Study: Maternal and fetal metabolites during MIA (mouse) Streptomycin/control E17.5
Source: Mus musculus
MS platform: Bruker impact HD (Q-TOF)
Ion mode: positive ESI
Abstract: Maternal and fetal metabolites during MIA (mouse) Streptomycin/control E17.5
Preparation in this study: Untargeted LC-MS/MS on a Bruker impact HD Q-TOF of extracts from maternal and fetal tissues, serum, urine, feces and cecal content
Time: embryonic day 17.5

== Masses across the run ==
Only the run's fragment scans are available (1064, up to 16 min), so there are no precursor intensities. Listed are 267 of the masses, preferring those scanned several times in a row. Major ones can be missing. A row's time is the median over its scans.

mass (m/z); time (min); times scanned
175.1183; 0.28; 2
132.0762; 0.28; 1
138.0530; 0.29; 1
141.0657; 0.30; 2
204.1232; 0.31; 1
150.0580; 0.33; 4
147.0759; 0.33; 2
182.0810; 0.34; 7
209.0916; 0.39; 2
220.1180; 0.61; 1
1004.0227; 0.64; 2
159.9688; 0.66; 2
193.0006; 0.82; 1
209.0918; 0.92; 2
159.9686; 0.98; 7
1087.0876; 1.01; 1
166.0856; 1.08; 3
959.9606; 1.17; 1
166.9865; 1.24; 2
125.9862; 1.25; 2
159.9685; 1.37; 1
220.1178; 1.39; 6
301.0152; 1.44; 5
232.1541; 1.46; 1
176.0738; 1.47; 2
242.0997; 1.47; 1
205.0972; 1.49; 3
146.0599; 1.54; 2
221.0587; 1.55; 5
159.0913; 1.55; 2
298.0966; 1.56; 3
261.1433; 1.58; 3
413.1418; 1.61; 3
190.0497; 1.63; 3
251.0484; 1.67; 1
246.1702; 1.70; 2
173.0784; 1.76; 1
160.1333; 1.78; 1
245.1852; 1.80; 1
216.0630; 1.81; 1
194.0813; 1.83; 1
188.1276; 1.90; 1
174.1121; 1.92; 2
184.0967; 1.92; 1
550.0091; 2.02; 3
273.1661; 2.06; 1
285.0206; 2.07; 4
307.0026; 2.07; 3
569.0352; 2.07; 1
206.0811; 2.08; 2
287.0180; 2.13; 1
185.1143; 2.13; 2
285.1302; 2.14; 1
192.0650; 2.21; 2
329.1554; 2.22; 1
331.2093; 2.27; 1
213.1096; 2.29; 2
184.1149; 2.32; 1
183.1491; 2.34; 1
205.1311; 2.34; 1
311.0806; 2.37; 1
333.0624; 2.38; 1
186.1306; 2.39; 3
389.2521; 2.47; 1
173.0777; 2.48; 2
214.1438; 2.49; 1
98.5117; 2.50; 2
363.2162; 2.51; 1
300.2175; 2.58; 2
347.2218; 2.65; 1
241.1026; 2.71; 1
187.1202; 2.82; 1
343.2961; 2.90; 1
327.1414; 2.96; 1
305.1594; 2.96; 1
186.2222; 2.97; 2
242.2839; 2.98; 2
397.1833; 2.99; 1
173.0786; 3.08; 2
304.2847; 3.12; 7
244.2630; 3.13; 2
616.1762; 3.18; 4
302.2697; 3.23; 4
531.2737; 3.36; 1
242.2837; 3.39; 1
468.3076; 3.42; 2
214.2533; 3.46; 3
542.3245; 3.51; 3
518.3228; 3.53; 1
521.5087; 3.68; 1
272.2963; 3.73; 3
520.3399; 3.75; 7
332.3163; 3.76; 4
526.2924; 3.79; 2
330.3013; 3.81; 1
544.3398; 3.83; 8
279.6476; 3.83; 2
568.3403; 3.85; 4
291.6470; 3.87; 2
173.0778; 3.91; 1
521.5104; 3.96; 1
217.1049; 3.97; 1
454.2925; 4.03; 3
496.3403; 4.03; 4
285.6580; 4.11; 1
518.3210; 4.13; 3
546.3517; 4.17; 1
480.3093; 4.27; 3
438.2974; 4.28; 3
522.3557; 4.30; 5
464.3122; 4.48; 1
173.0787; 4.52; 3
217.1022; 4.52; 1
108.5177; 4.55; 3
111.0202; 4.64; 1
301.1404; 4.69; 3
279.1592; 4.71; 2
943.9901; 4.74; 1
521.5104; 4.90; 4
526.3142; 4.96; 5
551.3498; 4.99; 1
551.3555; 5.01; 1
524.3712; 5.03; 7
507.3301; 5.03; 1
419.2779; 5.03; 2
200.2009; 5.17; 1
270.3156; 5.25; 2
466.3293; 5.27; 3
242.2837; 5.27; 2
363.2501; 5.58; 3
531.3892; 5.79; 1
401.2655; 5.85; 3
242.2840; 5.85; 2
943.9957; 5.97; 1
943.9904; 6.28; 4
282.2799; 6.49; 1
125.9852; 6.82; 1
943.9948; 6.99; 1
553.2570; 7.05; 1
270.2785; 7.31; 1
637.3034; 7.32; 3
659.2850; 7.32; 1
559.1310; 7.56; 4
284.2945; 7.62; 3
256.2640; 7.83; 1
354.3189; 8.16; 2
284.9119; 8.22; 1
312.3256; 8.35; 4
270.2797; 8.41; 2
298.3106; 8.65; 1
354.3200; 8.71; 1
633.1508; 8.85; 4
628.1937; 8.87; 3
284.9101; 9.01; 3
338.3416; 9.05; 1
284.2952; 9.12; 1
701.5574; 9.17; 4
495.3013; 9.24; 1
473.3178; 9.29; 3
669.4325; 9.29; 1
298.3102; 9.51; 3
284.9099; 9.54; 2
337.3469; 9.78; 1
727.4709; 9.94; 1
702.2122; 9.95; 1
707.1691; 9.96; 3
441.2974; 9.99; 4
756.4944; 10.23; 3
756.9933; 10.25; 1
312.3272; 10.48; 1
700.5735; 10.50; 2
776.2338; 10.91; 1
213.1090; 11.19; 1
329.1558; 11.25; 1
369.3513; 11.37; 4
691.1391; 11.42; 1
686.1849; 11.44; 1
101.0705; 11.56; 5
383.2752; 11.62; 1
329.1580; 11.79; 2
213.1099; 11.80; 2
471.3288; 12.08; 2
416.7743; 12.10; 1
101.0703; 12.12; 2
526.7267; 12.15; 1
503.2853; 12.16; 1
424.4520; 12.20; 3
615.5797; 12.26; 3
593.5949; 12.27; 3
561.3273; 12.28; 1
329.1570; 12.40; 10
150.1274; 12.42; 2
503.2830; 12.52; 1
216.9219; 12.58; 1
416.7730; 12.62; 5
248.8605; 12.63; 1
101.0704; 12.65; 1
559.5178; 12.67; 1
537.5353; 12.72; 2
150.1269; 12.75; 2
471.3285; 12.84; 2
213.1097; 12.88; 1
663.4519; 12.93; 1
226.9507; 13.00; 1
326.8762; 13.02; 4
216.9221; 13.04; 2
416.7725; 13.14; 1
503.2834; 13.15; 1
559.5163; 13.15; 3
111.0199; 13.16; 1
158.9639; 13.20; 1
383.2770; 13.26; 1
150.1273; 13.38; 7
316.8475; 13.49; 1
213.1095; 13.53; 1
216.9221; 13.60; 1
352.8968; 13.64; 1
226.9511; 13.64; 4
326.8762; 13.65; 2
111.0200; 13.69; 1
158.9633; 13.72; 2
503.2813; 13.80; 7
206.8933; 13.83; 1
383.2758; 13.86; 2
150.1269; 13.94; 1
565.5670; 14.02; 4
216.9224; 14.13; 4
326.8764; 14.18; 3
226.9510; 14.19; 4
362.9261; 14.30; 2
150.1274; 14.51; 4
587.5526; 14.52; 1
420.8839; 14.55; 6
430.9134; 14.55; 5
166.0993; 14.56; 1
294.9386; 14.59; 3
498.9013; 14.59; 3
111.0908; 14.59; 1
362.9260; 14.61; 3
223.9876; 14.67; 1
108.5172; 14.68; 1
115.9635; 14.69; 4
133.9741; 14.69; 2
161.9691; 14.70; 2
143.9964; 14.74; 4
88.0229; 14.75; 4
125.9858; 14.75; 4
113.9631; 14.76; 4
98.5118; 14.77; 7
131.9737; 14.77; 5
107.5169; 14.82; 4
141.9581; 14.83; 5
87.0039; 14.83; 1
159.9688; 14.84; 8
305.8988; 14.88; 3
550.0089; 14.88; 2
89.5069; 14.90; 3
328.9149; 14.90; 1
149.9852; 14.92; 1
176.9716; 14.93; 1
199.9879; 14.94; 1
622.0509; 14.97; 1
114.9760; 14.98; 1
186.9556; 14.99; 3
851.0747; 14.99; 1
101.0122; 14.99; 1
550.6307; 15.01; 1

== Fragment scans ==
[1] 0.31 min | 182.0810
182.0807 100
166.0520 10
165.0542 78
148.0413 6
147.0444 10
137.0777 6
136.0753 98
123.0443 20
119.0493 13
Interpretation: [M+H]+ of Tyrosine (C9H11NO3); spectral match. C(N)(Cc1ccc(O)cc1)C(=O)O.
Peak formulas, by exact mass: 119.0493: C8H7O+; 123.0443: C7H7O2+; 136.0753: C8H10NO+; 147.0444: C9H7O2+; 165.0542: C9H9O3+; 182.0807: precursor

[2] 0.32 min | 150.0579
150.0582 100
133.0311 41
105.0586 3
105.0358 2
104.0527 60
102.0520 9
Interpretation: Methionine, CSCCC(N)C(=O)O; C5H11NO2S, [M+H]+. No standard was run. Estimated probability 0.91. Class: Carboxylic acids and derivatives.
Peak formulas, by exact mass: 104.0527: C4H10NS+; 133.0311: C5H9O2S+; 150.0582: precursor
Ranked candidates for C5H11NO2S [M+H]+: Methionine, CSCCC(N)C(=O)O 91%; other 9%

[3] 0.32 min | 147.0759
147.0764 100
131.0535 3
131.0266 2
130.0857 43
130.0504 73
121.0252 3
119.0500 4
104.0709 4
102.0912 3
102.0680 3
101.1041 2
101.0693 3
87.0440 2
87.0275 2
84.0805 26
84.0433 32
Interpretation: Likely Glutamine, NC(=O)CCC(N)C(=O)O (C5H10N2O3, [M+H]+). Estimated probability 0.79.
Peak formulas, by exact mass: 84.0433: C4H6NO+; 104.0709: C4H10NO2+; 130.0504: C5H8NO3+; 147.0764: precursor
Ranked candidates for C5H10N2O3 [M+H]+: Glutamine, NC(=O)CCC(N)C(=O)O 79%; other 21%

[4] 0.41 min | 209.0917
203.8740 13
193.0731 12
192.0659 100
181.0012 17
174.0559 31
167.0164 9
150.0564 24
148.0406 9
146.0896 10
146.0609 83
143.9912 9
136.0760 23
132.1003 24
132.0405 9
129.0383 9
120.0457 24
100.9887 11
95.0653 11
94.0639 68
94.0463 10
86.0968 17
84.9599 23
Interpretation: Kynurenine, Nc1ccccc1C(=O)CC(N)C(=O)O; C10H12N2O3, [M+H]+. No standard was run. Estimated probability 0.91.
Peak formulas, by exact mass: 120.0457: C7H6NO+; 136.0760: C8H10NO+; 146.0609: C9H8NO+; 148.0406: C8H6NO2+; 150.0564: C8H8NO2+; 174.0559: C10H8NO2+; 192.0659: C10H10NO3+
Ranked candidates for C10H12N2O3 [M+H]+: Kynurenine, Nc1ccccc1C(=O)CC(N)C(=O)O 91%; other 9%

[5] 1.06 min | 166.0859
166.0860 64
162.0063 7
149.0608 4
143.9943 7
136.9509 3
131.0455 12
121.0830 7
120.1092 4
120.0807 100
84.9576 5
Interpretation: Likely Phenylalanine, NC(Cc1ccccc1)C(=O)O (C9H11NO2, [M+H]+). This scan alone may not settle the call. Estimated probability 0.81.
Peak formulas, by exact mass: 120.0807: C8H10N+ phenylalanine immonium; 166.0860: precursor
Ranked candidates for C9H11NO2 [M+H]+: Phenylalanine, NC(Cc1ccccc1)C(=O)O 81%; other 19%

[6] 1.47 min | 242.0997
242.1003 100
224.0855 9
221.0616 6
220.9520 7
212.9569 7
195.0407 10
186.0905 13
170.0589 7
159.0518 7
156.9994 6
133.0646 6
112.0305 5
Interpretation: Tentatively pantothenic acid, CC(C)(CO)C(O)C(=O)NCCC(=O)O or a related isomer (C9H17NO5, [M+Na]+). This ion alone may not settle the call. Estimated probability 0.51.
Peak formulas, by exact mass: 133.0646: C9H9O+; 242.1003: precursor

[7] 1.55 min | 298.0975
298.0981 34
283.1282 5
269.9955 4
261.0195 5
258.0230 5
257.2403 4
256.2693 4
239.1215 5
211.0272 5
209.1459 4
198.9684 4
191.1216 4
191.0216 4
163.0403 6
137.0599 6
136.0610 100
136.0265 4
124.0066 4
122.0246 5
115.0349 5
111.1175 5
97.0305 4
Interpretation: Tentatively 5'-methylthioadenosine, CSCC1OC(n2cnc3c(N)ncnc32)C(O)C1O or a related isomer (C11H15N5O3S, [M+H]+). Estimated probability 0.68.
Peak formulas, by exact mass: 111.1175: C8H15+; 122.0246: C6H4NO2+; 136.0610: C5H6N5+; 137.0599: C8H9O2+; 211.0272: C7H7N4O2S+; 298.0981: precursor
Ranked candidates for C11H15N5O3S [M+H]+: 5'-methylthioadenosine, CSCC1OC(n2cnc3c(N)ncnc32)C(O)C1O 36%; CSC1C(O)C(CO)OC1n1cnc2c(N)ncnc21 19%; 2-(6-aminopurin-9-yl)-5-(1-sulfanylethyl)oxolane-3,4-diol, CC(S)C1OC(n2cnc3c(N)ncnc32)C(O)C1O 5%; CSC1C(CO)OC(n2cnc3c(N)ncnc32)C1O 4%; 2-(6-aminopurin-9-yl)-5-(2-sulfanylethyl)oxolane-3,4-diol, Nc1ncnc2c1ncn2C1OC(CCS)C(O)C1O 4%; other 32%

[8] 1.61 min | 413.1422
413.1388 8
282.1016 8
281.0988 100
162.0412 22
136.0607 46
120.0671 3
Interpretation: Tentative: N6-Threonylcarbamoyladenosine (C15H20N6O8, [M+H]+), CC(O)C(NC(=O)Nc1ncnc2c1ncn2C1OC(CO)C(O)C1O)C(=O)O, or a close isomer.
Peak formulas, by exact mass: 120.0671: C4H10NO3+; 136.0607: C4H10NO4+; 413.1388: precursor

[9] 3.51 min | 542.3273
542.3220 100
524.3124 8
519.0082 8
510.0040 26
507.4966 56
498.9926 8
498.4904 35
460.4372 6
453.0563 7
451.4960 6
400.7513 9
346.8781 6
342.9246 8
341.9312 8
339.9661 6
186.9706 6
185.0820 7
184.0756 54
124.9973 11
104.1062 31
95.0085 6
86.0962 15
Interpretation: lysophosphatidylcholine; LPC 20:5; C28H48NO7P; [M+H]+. The chain is known only by its carbons and double bonds.
Peak formulas, by exact mass: 86.0962: C5H12N+; 104.1062: C5H14NO+; 184.0756: C12H10NO+; 185.0820: C9H13O4+; 524.3124: C28H47NO6P+; 542.3220: precursor

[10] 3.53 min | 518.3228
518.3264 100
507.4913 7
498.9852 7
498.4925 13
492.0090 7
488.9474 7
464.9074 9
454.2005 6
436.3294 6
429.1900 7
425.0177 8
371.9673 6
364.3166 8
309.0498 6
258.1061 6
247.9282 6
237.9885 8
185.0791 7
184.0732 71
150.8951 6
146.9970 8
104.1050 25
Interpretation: Tentatively the lipid LPC 18:3 (C26H48NO7P, [M+H]+).

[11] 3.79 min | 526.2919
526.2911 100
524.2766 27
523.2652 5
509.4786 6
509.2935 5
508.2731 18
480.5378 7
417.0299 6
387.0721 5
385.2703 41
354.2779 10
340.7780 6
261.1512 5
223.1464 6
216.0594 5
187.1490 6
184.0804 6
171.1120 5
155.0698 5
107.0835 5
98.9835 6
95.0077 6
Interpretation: lysophosphatidylethanolamine; LPE 22:6; C27H44NO7P; [M+H]+.
Peak formulas, by exact mass: 98.9835: H4O4P+; 155.0698: C8H11O3+; 187.1490: C14H19+; 223.1464: C10H24O3P+; 526.2911: precursor

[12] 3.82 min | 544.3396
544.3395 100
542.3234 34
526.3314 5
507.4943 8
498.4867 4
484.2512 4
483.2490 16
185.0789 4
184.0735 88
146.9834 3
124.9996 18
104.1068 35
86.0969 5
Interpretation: Lipid LPC 20:4 (C28H50NO7P, [M+H]+); chains and positions are not fixed. Estimated probability 0.91.
Peak formulas, by exact mass: 86.0969: C5H12N+; 104.1068: C5H14NO+; 124.9996: C2H6O4P+; 184.0735: C5H15NO4P+; 526.3314: C28H49NO6P+; 544.3395: precursor

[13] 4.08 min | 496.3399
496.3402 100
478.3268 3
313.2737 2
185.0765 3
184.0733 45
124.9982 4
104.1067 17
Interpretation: Lipid: LPC 16:0 (C24H50NO7P, [M+H]+).
Peak formulas, by exact mass: 104.1067: C5H14NO+; 184.0733: C5H15NO4P+; 478.3268: C24H49NO6P+; 496.3402: precursor

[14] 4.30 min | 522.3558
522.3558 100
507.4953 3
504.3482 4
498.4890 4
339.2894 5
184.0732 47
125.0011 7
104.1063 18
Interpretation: Fragments are those of a lysophosphatidylcholine. Mass fits LPC 18:1, C26H52NO7P, as [M+H]+.
Peak formulas, by exact mass: 104.1063: C5H14NO+; 125.0011: C2H6O4P+; 184.0732: C5H15NO4P+; 339.2894: C21H39O3+; 504.3482: C26H51NO6P+; 522.3558: precursor

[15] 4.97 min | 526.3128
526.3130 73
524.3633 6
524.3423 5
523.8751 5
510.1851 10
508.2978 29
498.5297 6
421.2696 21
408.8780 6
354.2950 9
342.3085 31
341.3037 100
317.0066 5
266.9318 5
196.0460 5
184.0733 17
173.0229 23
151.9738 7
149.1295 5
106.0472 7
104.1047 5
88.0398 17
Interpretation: Likely the lipid LPS 18:0 (C24H48NO9P, [M+H]+). Estimated probability 0.74.
Peak formulas, by exact mass: 88.0398: C3H6NO2+; 151.9738: C2H3NO5P+; 184.0733: C5H15NO4P+; 341.3037: C21H41O3+; 421.2696: C21H42O6P+; 526.3130: precursor

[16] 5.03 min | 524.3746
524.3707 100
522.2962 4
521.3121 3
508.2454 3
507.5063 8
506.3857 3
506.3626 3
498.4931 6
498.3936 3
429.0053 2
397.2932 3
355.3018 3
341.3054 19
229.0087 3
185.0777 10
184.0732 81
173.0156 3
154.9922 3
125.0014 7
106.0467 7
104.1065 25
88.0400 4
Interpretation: Fragments are those of a lysophosphatidylcholine. Mass fits LPC 18:0, C26H54NO7P, as [M+H]+.
Peak formulas, by exact mass: 88.0400: C3H6NO2+; 104.1065: C5H14NO+; 125.0014: C2H6O4P+; 184.0732: C5H15NO4P+; 341.3054: C21H41O3+; 506.3626: C26H53NO6P+; 524.3707: precursor

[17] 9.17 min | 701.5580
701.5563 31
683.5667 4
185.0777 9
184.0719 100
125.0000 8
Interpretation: sphingomyelin; SM 34:2;O2; C39H77N2O6P; [M+H]+.
Peak formulas, by exact mass: 125.0000: C2H6O4P+; 701.5563: precursor

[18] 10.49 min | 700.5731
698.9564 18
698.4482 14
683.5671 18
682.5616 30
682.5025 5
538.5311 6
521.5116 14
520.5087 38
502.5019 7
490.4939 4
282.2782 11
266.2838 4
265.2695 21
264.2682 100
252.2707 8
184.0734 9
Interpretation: HexCer 18:1;O2/16:0, C40H77NO8, [M+H]+; hexosylceramide by its class-specific fragments. Double-bond positions are not determined.
Peak formulas, by exact mass: 252.2707: C17H34N+; 264.2682: C18H34N+; 282.2782: C18H36NO+; 502.5019: C34H64NO+; 520.5087: C34H66NO2+; 682.5616: C40H76NO7+

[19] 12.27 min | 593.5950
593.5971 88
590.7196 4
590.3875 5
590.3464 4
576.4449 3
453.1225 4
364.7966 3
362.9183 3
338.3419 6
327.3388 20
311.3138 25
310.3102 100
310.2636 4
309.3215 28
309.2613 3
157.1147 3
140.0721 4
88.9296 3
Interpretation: Tentatively CCCCCCCCCCCCCCCCCC(=O)NCCNC(=O)CCCCCCCCCCCCCCCCC or a related isomer (C38H76N2O2, [M+H]+). This scan alone may not settle the call. Estimated probability 0.64.
Peak formulas, by exact mass: 310.3102: C20H40NO+; 327.3388: C20H43N2O+; 338.3419: C22H44NO+; 593.5971: precursor

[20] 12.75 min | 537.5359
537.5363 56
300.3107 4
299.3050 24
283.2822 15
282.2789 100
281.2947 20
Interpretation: Tentatively N-[2-(hexadecanoylamino)ethyl]hexadecanamide, CCCCCCCCCCCCCCCC(=O)NCCNC(=O)CCCCCCCCCCCCCCC or a related isomer (C34H68N2O2, [M+H]+). Estimated probability 0.51.
Peak formulas, by exact mass: 281.2947: C18H37N2+; 282.2789: C18H36NO+; 299.3050: C18H39N2O+; 537.5363: precursor
Ranked candidates for C34H68N2O2 [M+H]+: N-[2-(hexadecanoylamino)ethyl]hexadecanamide, CCCCCCCCCCCCCCCC(=O)NCCNC(=O)CCCCCCCCCCCCCCC 40%; other 60%

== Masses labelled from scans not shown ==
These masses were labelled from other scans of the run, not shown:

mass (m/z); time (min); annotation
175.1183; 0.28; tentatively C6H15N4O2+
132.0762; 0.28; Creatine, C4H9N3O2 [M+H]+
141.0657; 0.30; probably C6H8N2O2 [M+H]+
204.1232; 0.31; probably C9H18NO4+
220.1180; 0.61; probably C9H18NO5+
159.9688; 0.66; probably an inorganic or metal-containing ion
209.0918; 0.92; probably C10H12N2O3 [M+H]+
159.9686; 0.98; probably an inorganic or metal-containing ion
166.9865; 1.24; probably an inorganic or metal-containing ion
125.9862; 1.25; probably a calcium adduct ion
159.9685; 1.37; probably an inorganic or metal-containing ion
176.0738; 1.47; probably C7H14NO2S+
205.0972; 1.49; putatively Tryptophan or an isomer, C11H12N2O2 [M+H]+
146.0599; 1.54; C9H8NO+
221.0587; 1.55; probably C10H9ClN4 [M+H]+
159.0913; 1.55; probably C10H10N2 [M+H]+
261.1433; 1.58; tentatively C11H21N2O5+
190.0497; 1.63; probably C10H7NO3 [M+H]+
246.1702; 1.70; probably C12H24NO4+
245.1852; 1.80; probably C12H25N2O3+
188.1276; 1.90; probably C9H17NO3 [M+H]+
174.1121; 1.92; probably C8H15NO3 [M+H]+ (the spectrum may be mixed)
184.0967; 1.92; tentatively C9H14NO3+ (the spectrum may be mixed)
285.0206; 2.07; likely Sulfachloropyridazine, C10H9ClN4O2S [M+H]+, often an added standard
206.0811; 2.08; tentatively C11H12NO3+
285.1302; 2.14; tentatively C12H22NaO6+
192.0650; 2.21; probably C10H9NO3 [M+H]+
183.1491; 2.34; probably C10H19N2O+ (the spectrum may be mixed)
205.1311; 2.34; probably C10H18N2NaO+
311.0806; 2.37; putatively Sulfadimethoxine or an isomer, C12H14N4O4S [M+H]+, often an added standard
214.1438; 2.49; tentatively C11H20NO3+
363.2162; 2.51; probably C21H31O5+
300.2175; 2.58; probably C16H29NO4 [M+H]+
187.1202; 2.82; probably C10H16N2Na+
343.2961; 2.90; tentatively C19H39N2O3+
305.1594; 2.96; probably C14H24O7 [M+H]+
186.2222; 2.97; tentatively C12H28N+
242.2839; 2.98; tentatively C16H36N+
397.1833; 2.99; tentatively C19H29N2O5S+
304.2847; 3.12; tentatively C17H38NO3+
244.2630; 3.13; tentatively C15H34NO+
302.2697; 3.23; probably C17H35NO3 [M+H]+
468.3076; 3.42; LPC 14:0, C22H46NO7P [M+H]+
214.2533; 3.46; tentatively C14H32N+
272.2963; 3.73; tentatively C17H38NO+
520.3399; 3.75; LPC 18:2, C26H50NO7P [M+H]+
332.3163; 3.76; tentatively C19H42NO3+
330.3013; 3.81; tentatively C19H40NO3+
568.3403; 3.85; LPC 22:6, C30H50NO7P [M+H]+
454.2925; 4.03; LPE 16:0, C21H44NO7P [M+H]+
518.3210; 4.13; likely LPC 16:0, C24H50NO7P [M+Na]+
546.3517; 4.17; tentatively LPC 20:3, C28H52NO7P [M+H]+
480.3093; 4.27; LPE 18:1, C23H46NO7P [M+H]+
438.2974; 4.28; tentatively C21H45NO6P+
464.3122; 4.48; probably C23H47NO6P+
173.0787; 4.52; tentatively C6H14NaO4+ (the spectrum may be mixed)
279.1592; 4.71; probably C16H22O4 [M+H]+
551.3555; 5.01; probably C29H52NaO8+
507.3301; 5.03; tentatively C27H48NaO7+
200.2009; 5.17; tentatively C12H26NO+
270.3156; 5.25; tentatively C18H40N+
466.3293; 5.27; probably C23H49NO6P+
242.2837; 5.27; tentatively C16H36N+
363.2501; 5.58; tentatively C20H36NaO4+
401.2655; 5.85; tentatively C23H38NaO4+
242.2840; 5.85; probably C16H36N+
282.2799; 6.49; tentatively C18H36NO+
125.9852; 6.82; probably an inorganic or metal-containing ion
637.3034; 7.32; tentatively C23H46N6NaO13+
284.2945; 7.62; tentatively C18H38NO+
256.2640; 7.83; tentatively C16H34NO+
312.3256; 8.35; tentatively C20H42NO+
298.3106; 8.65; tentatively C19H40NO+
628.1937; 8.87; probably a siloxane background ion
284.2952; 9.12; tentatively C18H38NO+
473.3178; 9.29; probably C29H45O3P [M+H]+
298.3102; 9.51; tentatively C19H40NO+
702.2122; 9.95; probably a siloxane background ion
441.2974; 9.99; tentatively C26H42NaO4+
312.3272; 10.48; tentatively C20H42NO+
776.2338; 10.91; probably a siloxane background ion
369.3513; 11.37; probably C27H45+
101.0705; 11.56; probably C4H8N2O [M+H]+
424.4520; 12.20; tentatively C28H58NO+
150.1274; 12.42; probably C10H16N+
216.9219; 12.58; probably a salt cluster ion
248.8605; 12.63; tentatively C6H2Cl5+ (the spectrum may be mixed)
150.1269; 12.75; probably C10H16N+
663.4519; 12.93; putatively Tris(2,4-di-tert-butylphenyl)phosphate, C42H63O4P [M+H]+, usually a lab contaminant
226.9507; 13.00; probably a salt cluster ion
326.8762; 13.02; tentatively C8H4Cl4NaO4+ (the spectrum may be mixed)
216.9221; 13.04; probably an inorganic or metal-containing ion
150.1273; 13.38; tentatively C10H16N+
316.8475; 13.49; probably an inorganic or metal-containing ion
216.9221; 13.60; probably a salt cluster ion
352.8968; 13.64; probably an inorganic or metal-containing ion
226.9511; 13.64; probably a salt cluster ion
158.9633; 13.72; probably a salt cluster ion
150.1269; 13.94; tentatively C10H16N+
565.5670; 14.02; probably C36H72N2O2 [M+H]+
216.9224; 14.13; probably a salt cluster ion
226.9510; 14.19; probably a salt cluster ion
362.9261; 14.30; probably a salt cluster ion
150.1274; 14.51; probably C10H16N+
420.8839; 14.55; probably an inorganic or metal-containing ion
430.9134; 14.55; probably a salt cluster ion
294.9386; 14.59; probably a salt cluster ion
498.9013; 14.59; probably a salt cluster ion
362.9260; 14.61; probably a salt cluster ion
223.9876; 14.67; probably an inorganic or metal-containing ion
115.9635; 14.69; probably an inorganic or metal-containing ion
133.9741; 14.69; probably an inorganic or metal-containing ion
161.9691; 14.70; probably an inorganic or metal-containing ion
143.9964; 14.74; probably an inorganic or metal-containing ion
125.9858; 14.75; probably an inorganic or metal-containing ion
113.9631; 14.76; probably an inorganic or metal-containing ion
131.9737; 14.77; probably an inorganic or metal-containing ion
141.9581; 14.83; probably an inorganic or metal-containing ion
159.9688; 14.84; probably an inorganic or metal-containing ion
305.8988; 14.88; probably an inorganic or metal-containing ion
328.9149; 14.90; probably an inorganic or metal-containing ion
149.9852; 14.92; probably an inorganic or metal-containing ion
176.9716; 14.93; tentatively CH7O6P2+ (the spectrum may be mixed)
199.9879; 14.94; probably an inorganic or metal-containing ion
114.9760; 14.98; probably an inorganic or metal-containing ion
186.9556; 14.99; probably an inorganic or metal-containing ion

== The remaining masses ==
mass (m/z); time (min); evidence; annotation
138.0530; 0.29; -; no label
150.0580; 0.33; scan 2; Methionine, C5H11NO2S [M+H]+
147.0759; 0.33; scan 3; likely Glutamine, C5H10N2O3 [M+H]+
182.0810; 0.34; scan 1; putatively Tyrosine, C9H11NO3 [M+H]+
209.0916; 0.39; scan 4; Kynurenine, C10H12N2O3 [M+H]+
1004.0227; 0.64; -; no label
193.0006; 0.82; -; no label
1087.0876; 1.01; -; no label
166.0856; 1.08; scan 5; likely Phenylalanine, C9H11NO2 [M+H]+
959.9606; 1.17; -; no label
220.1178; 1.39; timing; probably [M+H]+ of the molecule that gives 242.0997 (tentatively pantothenic acid or an isomer)
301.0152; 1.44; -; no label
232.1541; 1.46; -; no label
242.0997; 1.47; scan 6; tentatively pantothenic acid or an isomer, C9H17NO5 [M+Na]+
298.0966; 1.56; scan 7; tentatively 5'-methylthioadenosine or an isomer, C11H15N5O3S [M+H]+
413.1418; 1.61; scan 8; tentatively N6-Threonylcarbamoyladenosine or an isomer, C15H20N6O8 [M+H]+
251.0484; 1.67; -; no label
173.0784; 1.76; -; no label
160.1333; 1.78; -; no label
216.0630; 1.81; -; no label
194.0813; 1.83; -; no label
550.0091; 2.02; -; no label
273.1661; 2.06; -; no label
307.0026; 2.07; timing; probably [M+Na]+ of the molecule that gives 285.0206 (likely Sulfachloropyridazine), often an added standard
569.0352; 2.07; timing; probably [2M+H]+ of the molecule that gives 285.0206 (likely Sulfachloropyridazine), often an added standard
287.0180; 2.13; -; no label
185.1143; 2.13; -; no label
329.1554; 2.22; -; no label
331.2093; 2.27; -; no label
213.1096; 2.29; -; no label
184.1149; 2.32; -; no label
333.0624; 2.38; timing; probably [M+Na]+ of the molecule that gives 311.0806 (putatively Sulfadimethoxine or an isomer), often an added standard
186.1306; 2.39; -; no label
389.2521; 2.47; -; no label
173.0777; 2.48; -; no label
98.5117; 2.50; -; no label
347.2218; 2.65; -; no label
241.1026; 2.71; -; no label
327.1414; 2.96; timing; probably [M+Na]+ of the molecule that gives 305.1594 (C14H24O7)
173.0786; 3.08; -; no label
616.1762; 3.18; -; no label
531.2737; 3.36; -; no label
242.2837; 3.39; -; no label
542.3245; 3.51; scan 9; LPC 20:5, C28H48NO7P [M+H]+
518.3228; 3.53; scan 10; tentatively LPC 18:3, C26H48NO7P [M+H]+
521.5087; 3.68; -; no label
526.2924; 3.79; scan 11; LPE 22:6, C27H44NO7P [M+H]+
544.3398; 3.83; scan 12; LPC 20:4, C28H50NO7P [M+H]+
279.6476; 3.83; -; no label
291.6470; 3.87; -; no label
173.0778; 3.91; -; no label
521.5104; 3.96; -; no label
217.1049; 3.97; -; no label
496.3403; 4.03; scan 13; LPC 16:0, C24H50NO7P [M+H]+
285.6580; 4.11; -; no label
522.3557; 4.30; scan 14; LPC 18:1, C26H52NO7P [M+H]+
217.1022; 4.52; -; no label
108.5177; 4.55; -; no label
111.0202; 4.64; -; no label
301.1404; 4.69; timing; probably [M+Na]+ of the molecule that gives 279.1592 (C16H22O4)
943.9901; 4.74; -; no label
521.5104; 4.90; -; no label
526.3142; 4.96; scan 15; likely LPS 18:0, C24H48NO9P [M+H]+
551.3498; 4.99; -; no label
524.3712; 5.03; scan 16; LPC 18:0, C26H54NO7P [M+H]+
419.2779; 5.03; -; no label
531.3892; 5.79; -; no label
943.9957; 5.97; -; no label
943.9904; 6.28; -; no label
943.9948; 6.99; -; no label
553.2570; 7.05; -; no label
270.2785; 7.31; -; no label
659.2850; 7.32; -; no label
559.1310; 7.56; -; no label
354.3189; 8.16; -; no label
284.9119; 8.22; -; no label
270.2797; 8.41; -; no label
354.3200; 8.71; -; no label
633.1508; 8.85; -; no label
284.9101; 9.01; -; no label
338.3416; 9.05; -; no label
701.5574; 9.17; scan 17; SM 34:2;O2, C39H77N2O6P [M+H]+
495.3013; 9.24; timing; probably [M+Na]+ of the molecule that gives 473.3178 (C29H45O3P)
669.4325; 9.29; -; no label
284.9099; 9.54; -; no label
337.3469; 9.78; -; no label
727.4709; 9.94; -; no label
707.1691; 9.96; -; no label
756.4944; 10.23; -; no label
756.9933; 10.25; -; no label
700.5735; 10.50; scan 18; HexCer 18:1;O2/16:0, C40H77NO8 [M+H]+
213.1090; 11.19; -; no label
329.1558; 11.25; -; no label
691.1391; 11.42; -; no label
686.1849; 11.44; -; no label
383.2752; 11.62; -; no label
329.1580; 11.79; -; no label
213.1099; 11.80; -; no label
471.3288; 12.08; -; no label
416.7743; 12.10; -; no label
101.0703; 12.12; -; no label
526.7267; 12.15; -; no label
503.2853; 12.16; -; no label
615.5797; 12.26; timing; probably [M+Na]+ of the molecule that gives 593.5949 (C38H76N2O2), usually a lab contaminant
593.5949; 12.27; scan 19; tentatively CCCCCCCCCCCCCCCCCC(=O)NCCNC(=O)CCCCCCCCCCCCCCCCC or an isomer, C38H76N2O2 [M+H]+, usually a lab contaminant
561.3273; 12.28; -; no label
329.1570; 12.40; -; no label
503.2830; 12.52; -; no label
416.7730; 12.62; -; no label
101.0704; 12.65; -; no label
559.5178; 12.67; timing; probably [M+Na]+ of the molecule that gives 537.5353 (tentatively N-[2-(hexadecanoylamino)ethyl]hexadecanamide or an isomer), usually a lab contaminant
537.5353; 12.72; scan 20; tentatively N-[2-(hexadecanoylamino)ethyl]hexadecanamide or an isomer, C34H68N2O2 [M+H]+, usually a lab contaminant
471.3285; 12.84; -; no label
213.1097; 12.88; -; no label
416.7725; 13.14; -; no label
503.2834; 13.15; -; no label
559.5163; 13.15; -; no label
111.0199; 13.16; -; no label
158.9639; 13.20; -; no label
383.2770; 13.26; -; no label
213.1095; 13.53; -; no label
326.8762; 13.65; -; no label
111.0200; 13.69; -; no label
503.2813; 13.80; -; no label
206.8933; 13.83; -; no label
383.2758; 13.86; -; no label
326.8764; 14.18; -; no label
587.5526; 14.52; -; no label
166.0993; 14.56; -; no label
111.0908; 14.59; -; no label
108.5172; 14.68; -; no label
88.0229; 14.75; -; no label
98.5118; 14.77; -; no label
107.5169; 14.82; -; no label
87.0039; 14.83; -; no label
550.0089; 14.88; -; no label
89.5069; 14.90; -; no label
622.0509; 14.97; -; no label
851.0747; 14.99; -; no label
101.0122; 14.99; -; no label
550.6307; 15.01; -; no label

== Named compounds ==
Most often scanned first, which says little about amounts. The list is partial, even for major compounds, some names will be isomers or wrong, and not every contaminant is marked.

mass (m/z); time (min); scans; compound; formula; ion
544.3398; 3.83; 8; LPC 20:4; C28H50NO7P; [M+H]+
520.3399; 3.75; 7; LPC 18:2; C26H50NO7P; [M+H]+
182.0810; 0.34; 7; putatively Tyrosine; C9H11NO3; [M+H]+
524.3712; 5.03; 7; LPC 18:0; C26H54NO7P; [M+H]+
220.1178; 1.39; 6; tentatively pantothenic acid or an isomer; C9H17NO5; probably [M+H]+
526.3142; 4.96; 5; likely LPS 18:0; C24H48NO9P; [M+H]+
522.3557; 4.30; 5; LPC 18:1; C26H52NO7P; [M+H]+
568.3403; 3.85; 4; LPC 22:6; C30H50NO7P; [M+H]+
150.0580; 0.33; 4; Methionine; C5H11NO2S; [M+H]+
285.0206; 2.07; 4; likely Sulfachloropyridazine, often an added standard; C10H9ClN4O2S; [M+H]+
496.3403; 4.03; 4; LPC 16:0; C24H50NO7P; [M+H]+
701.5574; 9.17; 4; SM 34:2;O2; C39H77N2O6P; [M+H]+
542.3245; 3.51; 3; LPC 20:5; C28H48NO7P; [M+H]+
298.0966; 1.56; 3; tentatively 5'-methylthioadenosine or an isomer; C11H15N5O3S; [M+H]+
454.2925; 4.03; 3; LPE 16:0; C21H44NO7P; [M+H]+
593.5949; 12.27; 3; tentatively CCCCCCCCCCCCCCCCCC(=O)NCCNC(=O)CCCCCCCCCCCCCCCCC or an isomer, usually a lab contaminant; C38H76N2O2; [M+H]+
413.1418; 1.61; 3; tentatively N6-Threonylcarbamoyladenosine or an isomer; C15H20N6O8; [M+H]+
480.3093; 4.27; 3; LPE 18:1; C23H46NO7P; [M+H]+
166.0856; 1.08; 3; likely Phenylalanine; C9H11NO2; [M+H]+
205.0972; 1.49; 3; putatively Tryptophan or an isomer; C11H12N2O2; [M+H]+
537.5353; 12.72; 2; tentatively N-[2-(hexadecanoylamino)ethyl]hexadecanamide or an isomer, usually a lab contaminant; C34H68N2O2; [M+H]+
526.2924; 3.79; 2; LPE 22:6; C27H44NO7P; [M+H]+
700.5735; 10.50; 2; HexCer 18:1;O2/16:0; C40H77NO8; [M+H]+
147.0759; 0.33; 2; likely Glutamine; C5H10N2O3; [M+H]+
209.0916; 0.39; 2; Kynurenine; C10H12N2O3; [M+H]+
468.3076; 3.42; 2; LPC 14:0; C22H46NO7P; [M+H]+
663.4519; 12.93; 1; putatively Tris(2,4-di-tert-butylphenyl)phosphate, usually a lab contaminant; C42H63O4P; [M+H]+
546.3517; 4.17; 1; tentatively LPC 20:3; C28H52NO7P; [M+H]+
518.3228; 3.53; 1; tentatively LPC 18:3; C26H48NO7P; [M+H]+
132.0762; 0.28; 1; Creatine; C4H9N3O2; [M+H]+
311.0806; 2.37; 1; putatively Sulfadimethoxine or an isomer, often an added standard; C12H14N4O4S; [M+H]+